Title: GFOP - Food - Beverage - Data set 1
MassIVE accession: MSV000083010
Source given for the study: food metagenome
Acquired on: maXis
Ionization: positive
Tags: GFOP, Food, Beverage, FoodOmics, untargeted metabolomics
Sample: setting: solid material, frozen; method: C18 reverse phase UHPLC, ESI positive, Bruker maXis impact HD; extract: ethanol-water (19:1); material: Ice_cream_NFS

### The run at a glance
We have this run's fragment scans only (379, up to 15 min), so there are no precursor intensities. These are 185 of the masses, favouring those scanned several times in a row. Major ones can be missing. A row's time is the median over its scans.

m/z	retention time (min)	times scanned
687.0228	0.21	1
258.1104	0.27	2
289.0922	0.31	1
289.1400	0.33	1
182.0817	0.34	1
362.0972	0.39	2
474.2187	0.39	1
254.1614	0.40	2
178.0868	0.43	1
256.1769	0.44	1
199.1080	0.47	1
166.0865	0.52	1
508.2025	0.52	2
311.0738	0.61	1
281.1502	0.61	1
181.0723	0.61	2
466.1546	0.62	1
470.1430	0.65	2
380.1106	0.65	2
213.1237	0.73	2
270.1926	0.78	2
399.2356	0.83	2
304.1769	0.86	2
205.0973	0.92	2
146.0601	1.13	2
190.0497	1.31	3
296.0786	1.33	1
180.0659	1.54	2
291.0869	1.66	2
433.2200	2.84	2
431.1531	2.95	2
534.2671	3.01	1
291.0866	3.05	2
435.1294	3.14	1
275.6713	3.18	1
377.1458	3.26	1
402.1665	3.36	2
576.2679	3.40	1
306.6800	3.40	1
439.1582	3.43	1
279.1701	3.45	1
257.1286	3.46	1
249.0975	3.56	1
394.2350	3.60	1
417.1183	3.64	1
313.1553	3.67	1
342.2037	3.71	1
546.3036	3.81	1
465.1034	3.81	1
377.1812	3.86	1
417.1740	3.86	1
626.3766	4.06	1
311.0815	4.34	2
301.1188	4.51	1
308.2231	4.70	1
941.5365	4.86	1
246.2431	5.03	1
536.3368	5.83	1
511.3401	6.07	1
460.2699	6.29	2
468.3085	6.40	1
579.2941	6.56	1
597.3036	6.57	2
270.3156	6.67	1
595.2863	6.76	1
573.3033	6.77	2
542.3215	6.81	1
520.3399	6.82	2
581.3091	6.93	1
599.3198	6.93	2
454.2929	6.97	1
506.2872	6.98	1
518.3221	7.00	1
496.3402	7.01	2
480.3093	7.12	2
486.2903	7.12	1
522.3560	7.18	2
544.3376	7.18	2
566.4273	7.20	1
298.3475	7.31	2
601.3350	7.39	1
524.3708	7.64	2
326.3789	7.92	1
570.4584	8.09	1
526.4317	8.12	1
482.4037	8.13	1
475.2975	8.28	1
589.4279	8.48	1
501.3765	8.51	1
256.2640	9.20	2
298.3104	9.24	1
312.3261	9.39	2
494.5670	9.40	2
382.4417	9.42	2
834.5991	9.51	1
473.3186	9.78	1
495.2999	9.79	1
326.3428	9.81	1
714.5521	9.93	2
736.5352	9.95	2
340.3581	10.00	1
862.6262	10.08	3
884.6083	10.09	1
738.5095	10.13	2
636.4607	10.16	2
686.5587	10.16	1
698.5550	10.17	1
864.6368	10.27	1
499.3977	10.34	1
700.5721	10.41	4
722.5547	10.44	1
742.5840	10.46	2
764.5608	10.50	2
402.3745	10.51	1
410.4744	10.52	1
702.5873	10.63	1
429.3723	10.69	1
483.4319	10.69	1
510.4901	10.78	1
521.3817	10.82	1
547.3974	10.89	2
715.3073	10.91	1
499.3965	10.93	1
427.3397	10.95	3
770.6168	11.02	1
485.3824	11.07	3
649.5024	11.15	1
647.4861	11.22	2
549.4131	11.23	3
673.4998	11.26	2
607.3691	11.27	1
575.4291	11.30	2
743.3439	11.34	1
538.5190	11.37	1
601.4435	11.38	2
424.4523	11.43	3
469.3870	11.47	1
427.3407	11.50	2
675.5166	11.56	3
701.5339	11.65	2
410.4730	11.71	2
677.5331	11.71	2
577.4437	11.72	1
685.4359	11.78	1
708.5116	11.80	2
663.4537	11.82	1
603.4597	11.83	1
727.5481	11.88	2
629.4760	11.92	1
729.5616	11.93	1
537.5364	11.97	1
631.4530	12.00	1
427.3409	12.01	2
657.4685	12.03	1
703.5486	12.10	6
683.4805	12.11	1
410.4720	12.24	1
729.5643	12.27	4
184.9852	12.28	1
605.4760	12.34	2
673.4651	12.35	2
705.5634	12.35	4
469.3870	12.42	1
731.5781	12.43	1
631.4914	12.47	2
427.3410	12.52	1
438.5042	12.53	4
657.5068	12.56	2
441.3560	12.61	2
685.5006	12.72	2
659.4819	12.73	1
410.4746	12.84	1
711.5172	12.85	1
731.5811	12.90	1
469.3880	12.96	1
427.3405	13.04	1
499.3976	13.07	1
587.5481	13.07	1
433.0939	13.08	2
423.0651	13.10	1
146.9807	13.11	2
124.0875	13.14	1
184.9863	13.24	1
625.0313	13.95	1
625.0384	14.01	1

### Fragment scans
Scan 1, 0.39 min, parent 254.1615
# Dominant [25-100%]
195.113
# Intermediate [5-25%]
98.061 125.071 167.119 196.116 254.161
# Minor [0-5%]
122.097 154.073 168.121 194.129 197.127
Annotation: [M+H]+ of C11H19N5O2; a weak lead is Verpacamide A, NC(N)=NCCCC1NC(=O)C2CCCN2C1=O or something close to it.
Annotated peaks: 98.061 C5H8NO+; 125.071 C6H9N2O+; 167.119 C9H15N2O+ (C2H5N3O lost); 194.129 C10H16N3O+ (CH4N2O lost); 195.113 C10H15N2O2+ (CH5N3 lost); 254.161 precursor

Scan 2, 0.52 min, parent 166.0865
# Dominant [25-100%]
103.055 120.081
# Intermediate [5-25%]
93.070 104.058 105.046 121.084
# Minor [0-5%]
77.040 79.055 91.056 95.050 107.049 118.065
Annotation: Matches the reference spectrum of Phenylalanine. Formula C9H11NO2, ion [M+H]+, structure NC(Cc1ccccc1)C(=O)O. Isomers are not excluded.
Annotated peaks: 79.055 C6H7+ (*c1ccccc1); 93.070 C7H9+ (*Cc1ccccc1); 95.050 C6H7O+ (C3H5NO lost); 103.055 C8H7+ (CH5NO2 lost); 118.065 C8H8N+ (CH4O2 lost); 120.081 C8H10N+ phenylalanine immonium

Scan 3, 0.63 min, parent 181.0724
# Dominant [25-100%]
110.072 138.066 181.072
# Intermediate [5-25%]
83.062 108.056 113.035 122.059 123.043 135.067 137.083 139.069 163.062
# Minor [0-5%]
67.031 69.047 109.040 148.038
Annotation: Theobromine, C7H8N4O2, [M+H]+, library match (level 2). SMILES Cn1cnc2c1c(=O)[nH]c(=O)n2C.
Annotated peaks: 108.056 C5H6N3+ (C2H3NO2 lost); 109.040 C5H5N2O+ (C2H4N2O lost); 110.072 C5H8N3+ (C2HNO2 lost); 113.035 C4H5N2O2+ (C3H4N2 lost); 122.059 C5H6N4+•; 123.043 C5H5N3O+•; 135.067 C6H7N4+ (CH2O2 lost); 137.083 C6H9N4+ (CO2 lost); 138.066 C6H8N3O+ (HNCO lost); 163.062 C7H7N4O+ (H2O lost); 181.072 precursor

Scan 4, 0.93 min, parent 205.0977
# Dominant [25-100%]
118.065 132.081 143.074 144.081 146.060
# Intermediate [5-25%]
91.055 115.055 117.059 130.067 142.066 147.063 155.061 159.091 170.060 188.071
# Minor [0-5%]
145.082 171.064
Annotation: Putatively Tryptophan (C11H12N2O2, [M+H]+): NC(Cc1c[nH]c2ccccc12)C(=O)O.
Annotated peaks: 91.055 C7H7+; 115.055 C9H7+ (C2H6N2O2 lost); 118.065 C8H8N+ (*c1c[nH]c2ccccc12); 132.081 C9H10N+ (*Cc1c[nH]c2ccccc12); 142.066 C10H8N+ (CH5NO2 lost); 143.074 C10H9N+•; 144.081 C10H10N+ (CH3NO2 lost); 146.060 C9H8NO+ (C2H5NO lost); 159.091 C10H11N2+ tryptophan immonium; 170.060 C11H8NO+ (H2O + NH3 lost); 188.071 C11H10NO2+ (NH3 lost)

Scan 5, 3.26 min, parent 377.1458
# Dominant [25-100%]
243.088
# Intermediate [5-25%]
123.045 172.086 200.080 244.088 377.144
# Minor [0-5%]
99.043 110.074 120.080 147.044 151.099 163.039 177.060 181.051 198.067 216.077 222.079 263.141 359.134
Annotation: Formula C17H20N4O6, ion [M+H]+. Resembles Riboflavin (Cc1cc2nc3c(=O)[nH]c(=O)nc-3n(CC(O)C(O)C(O)CO)c2cc1C) but not peak for peak; possibly an isomer.
Annotated peaks: 99.043 C5H7O2+; 198.067 C11H8N3O+; 377.144 precursor

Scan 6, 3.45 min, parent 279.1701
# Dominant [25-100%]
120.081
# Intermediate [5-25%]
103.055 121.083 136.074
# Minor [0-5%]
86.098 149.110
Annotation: [M+H]+ of C15H22N2O3; a weak lead is 2-[[(2S)-2-amino-3-phenylpropanoyl]amino]hexanoic acid, CCCCC(NC(=O)C(N)Cc1ccccc1)C(=O)O or something close to it.
Annotated peaks: 103.055 C8H7+; 120.081 C8H10N+

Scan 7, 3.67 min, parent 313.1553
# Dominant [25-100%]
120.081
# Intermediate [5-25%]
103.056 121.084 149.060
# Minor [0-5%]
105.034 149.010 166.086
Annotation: [M+H]+ of C18H20N2O3; a weak lead is Phe-Phe, NC(Cc1ccccc1)C(=O)NC(Cc1ccccc1)C(=O)O or something close to it.
Annotated peaks: 105.034 C7H5O+; 120.081 C8H10N+; 149.060 C9H9O2+

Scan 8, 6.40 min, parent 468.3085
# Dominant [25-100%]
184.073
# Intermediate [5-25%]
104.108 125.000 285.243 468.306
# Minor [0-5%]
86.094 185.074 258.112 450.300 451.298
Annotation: Level 3: LPC 14:0 | C22H46NO7P | [M+H]+.
Annotated peaks: 104.108 C5H14NO+; 125.000 C2H6O4P+; 258.112 C8H21NO6P+; 285.243 C17H33O3+; 450.300 C22H45NO6P+ (H2O lost); 468.306 precursor

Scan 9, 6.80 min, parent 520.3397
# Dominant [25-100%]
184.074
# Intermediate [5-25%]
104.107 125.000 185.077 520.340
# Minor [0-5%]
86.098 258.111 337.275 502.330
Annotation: Lipid: LPC 18:2 (C26H50NO7P, [M+H]+).
Annotated peaks: 104.107 C5H14NO+; 125.000 C2H6O4P+; 184.074 C5H15NO4P+; 502.330 C26H49NO6P+ (H2O lost); 520.340 precursor

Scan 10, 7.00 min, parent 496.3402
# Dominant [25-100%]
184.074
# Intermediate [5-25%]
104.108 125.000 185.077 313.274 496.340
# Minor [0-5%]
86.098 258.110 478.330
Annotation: [M+H]+ of LPC 16:0, C24H50NO7P (rule-based lipid annotation).
Annotated peaks: 104.108 C5H14NO+; 125.000 C2H6O4P+; 184.074 C5H15NO4P+; 313.274 C19H37O3+; 478.330 C24H49NO6P+ (H2O lost); 496.340 precursor

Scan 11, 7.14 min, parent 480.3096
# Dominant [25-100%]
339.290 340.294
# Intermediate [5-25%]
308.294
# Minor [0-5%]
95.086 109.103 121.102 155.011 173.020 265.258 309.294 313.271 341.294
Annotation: lysophosphatidylethanolamine; LPE 18:1; C23H46NO7P; [M+H]+.
Annotated peaks: 121.102 C9H13+; 339.290 C21H39O3+

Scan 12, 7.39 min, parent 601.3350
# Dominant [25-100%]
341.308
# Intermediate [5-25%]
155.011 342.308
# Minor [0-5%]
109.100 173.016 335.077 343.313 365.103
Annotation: Likely the lipid LPI 18:0 (C27H53O12P, [M+H]+).
Annotated peaks: 155.011 C3H8O5P+; 341.308 C21H41O3+

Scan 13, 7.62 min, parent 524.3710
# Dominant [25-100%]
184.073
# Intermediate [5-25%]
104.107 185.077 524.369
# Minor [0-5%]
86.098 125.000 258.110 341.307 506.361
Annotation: LPC 18:0, C26H54NO7P, [M+H]+; lysophosphatidylcholine by its class-specific fragments.
Annotated peaks: 104.107 C5H14NO+; 125.000 C2H6O4P+; 184.073 C5H15NO4P+; 341.307 C21H41O3+; 506.361 C26H53NO6P+ (H2O lost); 524.369 precursor

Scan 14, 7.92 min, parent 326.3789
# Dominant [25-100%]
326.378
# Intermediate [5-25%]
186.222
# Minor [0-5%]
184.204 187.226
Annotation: Didecyl-dimethylammonium, CCCCCCCCCC[N+](C)(C)CCCCCCCCCC or a close isomer (C22H48N, [M]+).
Annotated peaks: 186.222 C12H28N+; 326.378 precursor

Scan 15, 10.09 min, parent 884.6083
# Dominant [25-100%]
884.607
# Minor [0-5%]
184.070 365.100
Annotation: Likely the lipid Hex2Cer 34:1;O2 (C46H87NO13, [M+Na]+). This scan alone may not settle the call.

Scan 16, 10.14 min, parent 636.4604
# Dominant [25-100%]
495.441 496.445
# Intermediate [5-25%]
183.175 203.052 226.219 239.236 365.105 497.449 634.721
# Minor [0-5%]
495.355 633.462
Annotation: PE 28:0, C33H66NO8P, [M+H]+; phosphatidylethanolamine by its class-specific fragments. Sum composition; the individual chains are not resolved.
Annotated peaks: 183.175 C12H23O+; 239.236 C16H31O+; 495.441 C31H59O4+

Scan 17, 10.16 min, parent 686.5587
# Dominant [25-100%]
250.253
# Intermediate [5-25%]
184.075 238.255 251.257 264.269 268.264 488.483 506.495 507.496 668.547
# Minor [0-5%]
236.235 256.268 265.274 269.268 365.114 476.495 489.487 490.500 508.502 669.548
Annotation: A weak lead: HexCer 33:1;O2, C39H75NO8, [M+H]+.
Annotated peaks: 238.255 C16H32N+; 250.253 C17H32N+; 264.269 C18H34N+; 268.264 C17H34NO+; 488.483 C33H62NO+; 506.495 C33H64NO2+; 668.547 C39H74NO7+ (H2O lost)

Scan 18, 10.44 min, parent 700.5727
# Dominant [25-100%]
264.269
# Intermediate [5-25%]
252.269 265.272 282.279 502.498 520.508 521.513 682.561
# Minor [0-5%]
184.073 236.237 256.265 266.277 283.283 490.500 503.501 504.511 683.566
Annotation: hexosylceramide; HexCer 18:1;O2/16:0; C40H77NO8; [M+H]+.
Annotated peaks: 252.269 C17H34N+; 264.269 C18H34N+; 282.279 C18H36NO+; 502.498 C34H64NO+; 520.508 C34H66NO2+; 682.561 C40H76NO7+ (H2O lost)

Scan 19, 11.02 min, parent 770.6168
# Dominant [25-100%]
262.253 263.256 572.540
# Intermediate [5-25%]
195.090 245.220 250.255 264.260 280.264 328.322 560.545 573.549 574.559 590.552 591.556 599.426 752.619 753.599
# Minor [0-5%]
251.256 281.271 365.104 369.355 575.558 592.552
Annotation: [M+H]+ of HexCer 38:2;O3, C44H83NO9.
Annotated peaks: 250.255 C17H32N+; 262.253 C18H32N+; 280.264 C18H34NO+; 328.322 C20H42NO2+; 369.355 C27H45+; 573.549 C35H73O5+; 574.559 C38H72NO2+; 575.558 C42H71+; 590.552 C38H72NO3+

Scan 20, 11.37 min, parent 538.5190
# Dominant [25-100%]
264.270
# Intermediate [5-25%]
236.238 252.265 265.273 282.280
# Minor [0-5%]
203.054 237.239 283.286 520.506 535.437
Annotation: Level 3: Cer 18:1;O2/16:0 | C34H67NO3 | [M+H]+.
Annotated peaks: 236.238 C16H30N+; 264.270 C18H34N+; 282.280 C18H36NO+

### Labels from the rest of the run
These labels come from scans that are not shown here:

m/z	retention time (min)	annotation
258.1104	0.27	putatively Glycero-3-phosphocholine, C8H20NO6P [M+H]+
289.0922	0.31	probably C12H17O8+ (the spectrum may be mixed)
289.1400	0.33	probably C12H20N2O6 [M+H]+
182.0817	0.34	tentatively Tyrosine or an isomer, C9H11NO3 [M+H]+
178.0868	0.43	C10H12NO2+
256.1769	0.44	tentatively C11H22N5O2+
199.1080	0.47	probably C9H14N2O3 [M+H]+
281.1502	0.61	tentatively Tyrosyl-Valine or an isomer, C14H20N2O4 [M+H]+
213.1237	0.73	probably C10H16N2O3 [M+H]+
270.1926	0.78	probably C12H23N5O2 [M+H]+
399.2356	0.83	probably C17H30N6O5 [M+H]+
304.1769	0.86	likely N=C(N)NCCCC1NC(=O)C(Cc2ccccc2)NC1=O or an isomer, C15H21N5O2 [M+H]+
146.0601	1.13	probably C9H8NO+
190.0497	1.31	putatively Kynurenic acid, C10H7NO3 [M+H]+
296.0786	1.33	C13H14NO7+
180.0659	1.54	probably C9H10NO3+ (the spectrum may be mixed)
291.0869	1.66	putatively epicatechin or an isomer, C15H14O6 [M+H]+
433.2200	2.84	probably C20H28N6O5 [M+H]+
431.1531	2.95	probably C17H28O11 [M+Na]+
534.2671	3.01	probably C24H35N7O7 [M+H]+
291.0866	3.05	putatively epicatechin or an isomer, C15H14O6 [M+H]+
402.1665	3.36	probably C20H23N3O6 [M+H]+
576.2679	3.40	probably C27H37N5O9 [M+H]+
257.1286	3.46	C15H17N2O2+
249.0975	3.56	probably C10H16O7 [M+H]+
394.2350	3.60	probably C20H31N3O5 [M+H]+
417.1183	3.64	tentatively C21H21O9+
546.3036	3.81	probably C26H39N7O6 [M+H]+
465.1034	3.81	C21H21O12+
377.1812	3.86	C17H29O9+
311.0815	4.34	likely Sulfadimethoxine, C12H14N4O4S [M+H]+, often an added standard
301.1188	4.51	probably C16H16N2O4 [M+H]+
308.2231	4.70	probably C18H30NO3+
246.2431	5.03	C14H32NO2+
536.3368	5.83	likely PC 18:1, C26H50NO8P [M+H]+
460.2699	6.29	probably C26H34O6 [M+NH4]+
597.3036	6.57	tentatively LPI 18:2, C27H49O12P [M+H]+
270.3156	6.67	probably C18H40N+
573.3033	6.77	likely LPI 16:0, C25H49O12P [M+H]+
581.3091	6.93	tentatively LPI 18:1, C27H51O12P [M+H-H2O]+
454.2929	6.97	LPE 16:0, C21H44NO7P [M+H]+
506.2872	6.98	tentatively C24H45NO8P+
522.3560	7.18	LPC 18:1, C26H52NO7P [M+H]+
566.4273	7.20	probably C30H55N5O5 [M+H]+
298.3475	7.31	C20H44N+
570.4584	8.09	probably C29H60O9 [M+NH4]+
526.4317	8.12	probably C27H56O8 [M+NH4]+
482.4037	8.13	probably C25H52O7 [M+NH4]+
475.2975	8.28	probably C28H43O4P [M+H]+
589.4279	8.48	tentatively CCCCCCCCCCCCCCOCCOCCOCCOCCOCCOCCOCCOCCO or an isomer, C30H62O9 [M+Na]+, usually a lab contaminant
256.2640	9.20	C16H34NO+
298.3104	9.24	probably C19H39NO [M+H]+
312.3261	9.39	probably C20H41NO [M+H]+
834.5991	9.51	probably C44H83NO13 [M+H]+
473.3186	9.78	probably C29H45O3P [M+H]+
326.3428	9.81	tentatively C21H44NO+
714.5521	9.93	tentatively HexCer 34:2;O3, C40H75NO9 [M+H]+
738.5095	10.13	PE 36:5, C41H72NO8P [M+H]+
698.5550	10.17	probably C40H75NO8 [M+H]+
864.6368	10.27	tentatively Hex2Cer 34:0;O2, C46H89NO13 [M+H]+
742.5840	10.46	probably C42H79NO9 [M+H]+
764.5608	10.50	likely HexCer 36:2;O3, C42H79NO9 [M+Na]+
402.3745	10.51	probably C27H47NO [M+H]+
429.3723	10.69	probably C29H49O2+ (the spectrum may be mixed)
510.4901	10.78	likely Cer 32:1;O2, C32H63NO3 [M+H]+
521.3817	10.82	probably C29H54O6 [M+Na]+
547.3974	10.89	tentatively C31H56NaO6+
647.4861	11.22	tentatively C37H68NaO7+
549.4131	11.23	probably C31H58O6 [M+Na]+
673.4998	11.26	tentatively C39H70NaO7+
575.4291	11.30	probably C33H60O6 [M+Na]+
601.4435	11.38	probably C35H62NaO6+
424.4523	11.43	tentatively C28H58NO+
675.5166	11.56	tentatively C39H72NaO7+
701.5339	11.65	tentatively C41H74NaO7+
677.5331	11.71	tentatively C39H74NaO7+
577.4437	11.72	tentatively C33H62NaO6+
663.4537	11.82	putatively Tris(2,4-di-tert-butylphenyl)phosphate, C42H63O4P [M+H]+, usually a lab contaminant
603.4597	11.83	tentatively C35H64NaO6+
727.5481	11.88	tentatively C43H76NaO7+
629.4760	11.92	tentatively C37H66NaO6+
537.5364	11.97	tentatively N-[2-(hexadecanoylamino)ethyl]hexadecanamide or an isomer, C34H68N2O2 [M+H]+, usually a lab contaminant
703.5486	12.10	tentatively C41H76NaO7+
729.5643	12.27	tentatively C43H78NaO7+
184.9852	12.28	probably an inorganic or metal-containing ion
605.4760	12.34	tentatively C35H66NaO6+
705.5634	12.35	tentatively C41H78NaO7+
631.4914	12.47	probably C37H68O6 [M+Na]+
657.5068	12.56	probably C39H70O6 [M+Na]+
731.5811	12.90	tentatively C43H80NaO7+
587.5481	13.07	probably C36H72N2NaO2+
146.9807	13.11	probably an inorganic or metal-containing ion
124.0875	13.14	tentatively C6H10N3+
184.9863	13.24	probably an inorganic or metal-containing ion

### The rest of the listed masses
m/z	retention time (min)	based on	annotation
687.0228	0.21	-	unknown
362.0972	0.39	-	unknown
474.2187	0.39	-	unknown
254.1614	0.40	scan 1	tentatively Verpacamide A or an isomer, C11H19N5O2 [M+H]+
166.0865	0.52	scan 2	putatively Phenylalanine, C9H11NO2 [M+H]+
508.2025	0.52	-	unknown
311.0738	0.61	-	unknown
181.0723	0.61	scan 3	putatively Theobromine, C7H8N4O2 [M+H]+
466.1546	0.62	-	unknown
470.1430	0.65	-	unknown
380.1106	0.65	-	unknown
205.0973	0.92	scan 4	putatively Tryptophan, C11H12N2O2 [M+H]+
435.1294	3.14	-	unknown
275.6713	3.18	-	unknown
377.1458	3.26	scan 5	tentatively Riboflavin or an isomer, C17H20N4O6 [M+H]+
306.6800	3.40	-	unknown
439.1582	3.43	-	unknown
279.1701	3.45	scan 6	tentatively 2-[[(2S)-2-amino-3-phenylpropanoyl]amino]hexanoic acid or an isomer, C15H22N2O3 [M+H]+
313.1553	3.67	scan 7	tentatively Phe-Phe or an isomer, C18H20N2O3 [M+H]+
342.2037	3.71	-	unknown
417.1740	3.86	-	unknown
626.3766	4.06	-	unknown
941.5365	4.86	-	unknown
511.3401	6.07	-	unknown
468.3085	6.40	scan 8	LPC 14:0, C22H46NO7P [M+H]+
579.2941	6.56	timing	probably [M+H-H2O]+ of the molecule that gives 597.3036 (tentatively LPI 18:2)
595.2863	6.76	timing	probably [M+Na]+ of the molecule that gives 573.3033 (likely LPI 16:0)
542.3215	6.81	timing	probably [M+Na]+ of the molecule that gives 520.3399 (LPC 18:2)
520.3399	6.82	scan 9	LPC 18:2, C26H50NO7P [M+H]+
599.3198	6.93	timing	probably [M+H]+ of the molecule that gives 581.3091 (tentatively LPI 18:1)
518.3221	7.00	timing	probably [M+Na]+ of the molecule that gives 496.3402 (LPC 16:0)
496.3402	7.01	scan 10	LPC 16:0, C24H50NO7P [M+H]+
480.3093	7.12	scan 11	LPE 18:1, C23H46NO7P [M+H]+
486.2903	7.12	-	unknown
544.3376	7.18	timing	probably [M+Na]+ of the molecule that gives 522.3560 (LPC 18:1)
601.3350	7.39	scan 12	likely LPI 18:0, C27H53O12P [M+H]+
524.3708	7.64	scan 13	LPC 18:0, C26H54NO7P [M+H]+
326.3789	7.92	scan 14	Didecyl-dimethylammonium or an isomer, C22H48N [M]+, usually a lab contaminant
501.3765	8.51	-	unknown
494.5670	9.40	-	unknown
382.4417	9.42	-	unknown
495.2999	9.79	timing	probably [M+Na]+ of the molecule that gives 473.3186 (C29H45O3P)
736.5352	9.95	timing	probably [M+Na]+ of the molecule that gives 714.5521 (tentatively HexCer 34:2;O3)
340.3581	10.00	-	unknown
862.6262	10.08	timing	probably [M+H]+ of the molecule that gives 884.6083 (likely Hex2Cer 34:1;O2)
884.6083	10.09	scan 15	likely Hex2Cer 34:1;O2, C46H87NO13 [M+Na]+
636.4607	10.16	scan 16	PE 28:0, C33H66NO8P [M+H]+
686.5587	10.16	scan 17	tentatively HexCer 33:1;O2, C39H75NO8 [M+H]+
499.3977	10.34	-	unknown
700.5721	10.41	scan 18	HexCer 18:1;O2/16:0, C40H77NO8 [M+H]+
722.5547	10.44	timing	probably [M+Na]+ of the molecule that gives 700.5721 (HexCer 18:1;O2/16:0)
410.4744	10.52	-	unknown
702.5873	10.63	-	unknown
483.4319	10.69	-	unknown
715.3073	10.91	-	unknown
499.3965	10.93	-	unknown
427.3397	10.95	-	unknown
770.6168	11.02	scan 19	HexCer 38:2;O3, C44H83NO9 [M+H]+
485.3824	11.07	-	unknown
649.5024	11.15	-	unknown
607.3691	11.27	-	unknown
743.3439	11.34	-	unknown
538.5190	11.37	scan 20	Cer 18:1;O2/16:0, C34H67NO3 [M+H]+
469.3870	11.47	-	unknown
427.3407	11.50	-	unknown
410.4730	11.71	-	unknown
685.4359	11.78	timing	probably [M+Na]+ of the molecule that gives 663.4537 (putatively Tris(2,4-di-tert-butylphenyl)phosphate), usually a lab contaminant
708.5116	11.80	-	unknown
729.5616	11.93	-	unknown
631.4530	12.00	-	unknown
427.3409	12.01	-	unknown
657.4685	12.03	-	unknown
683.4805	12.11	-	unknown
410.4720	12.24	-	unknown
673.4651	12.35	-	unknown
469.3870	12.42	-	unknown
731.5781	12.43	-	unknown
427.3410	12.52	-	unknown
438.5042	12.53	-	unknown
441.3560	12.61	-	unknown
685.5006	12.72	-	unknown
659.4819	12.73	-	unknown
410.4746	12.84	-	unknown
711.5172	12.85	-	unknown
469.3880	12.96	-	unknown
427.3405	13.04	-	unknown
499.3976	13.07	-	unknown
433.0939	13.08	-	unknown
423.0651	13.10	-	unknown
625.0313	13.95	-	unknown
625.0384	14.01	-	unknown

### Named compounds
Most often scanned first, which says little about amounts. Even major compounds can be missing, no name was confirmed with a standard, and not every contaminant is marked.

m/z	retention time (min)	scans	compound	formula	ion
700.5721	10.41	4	HexCer 18:1;O2/16:0	C40H77NO8	[M+H]+
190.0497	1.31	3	putatively Kynurenic acid	C10H7NO3	[M+H]+
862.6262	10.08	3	likely Hex2Cer 34:1;O2	C46H87NO13	probably [M+H]+
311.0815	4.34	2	likely Sulfadimethoxine, often an added standard	C12H14N4O4S	[M+H]+
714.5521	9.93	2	tentatively HexCer 34:2;O3	C40H75NO9	[M+H]+
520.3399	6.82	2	LPC 18:2	C26H50NO7P	[M+H]+
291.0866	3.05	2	putatively epicatechin or an isomer	C15H14O6	[M+H]+
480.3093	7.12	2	LPE 18:1	C23H46NO7P	[M+H]+
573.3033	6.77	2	likely LPI 16:0	C25H49O12P	[M+H]+
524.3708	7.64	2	LPC 18:0	C26H54NO7P	[M+H]+
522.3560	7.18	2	LPC 18:1	C26H52NO7P	[M+H]+
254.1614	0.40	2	tentatively Verpacamide A or an isomer	C11H19N5O2	[M+H]+
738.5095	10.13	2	PE 36:5	C41H72NO8P	[M+H]+
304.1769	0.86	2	likely N=C(N)NCCCC1NC(=O)C(Cc2ccccc2)NC1=O or an isomer	C15H21N5O2	[M+H]+
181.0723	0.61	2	putatively Theobromine	C7H8N4O2	[M+H]+
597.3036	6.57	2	tentatively LPI 18:2	C27H49O12P	[M+H]+
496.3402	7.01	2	LPC 16:0	C24H50NO7P	[M+H]+
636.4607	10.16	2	PE 28:0	C33H66NO8P	[M+H]+
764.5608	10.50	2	likely HexCer 36:2;O3	C42H79NO9	[M+Na]+
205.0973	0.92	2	putatively Tryptophan	C11H12N2O2	[M+H]+
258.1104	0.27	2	putatively Glycero-3-phosphocholine	C8H20NO6P	[M+H]+
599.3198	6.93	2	tentatively LPI 18:1	C27H51O12P	probably [M+H]+
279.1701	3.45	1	tentatively 2-[[(2S)-2-amino-3-phenylpropanoyl]amino]hexanoic acid or an isomer	C15H22N2O3	[M+H]+
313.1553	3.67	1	tentatively Phe-Phe or an isomer	C18H20N2O3	[M+H]+
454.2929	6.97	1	LPE 16:0	C21H44NO7P	[M+H]+
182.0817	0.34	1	tentatively Tyrosine or an isomer	C9H11NO3	[M+H]+
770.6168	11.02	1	HexCer 38:2;O3	C44H83NO9	[M+H]+
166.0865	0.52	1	putatively Phenylalanine	C9H11NO2	[M+H]+
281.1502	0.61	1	tentatively Tyrosyl-Valine or an isomer	C14H20N2O4	[M+H]+
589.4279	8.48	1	tentatively CCCCCCCCCCCCCCOCCOCCOCCOCCOCCOCCOCCOCCO or an isomer, usually a lab contaminant	C30H62O9	[M+Na]+
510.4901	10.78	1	likely Cer 32:1;O2	C32H63NO3	[M+H]+
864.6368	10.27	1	tentatively Hex2Cer 34:0;O2	C46H89NO13	[M+H]+
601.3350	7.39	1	likely LPI 18:0	C27H53O12P	[M+H]+
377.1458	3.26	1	tentatively Riboflavin or an isomer	C17H20N4O6	[M+H]+
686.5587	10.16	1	tentatively HexCer 33:1;O2	C39H75NO8	[M+H]+
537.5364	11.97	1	tentatively N-[2-(hexadecanoylamino)ethyl]hexadecanamide or an isomer, usually a lab contaminant	C34H68N2O2	[M+H]+
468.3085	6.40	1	LPC 14:0	C22H46NO7P	[M+H]+
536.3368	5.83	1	likely PC 18:1	C26H50NO8P	[M+H]+
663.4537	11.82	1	putatively Tris(2,4-di-tert-butylphenyl)phosphate, usually a lab contaminant	C42H63O4P	[M+H]+
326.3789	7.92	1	Didecyl-dimethylammonium or an isomer, usually a lab contaminant	C22H48N	[M]+
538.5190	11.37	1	Cer 18:1;O2/16:0	C34H67NO3	[M+H]+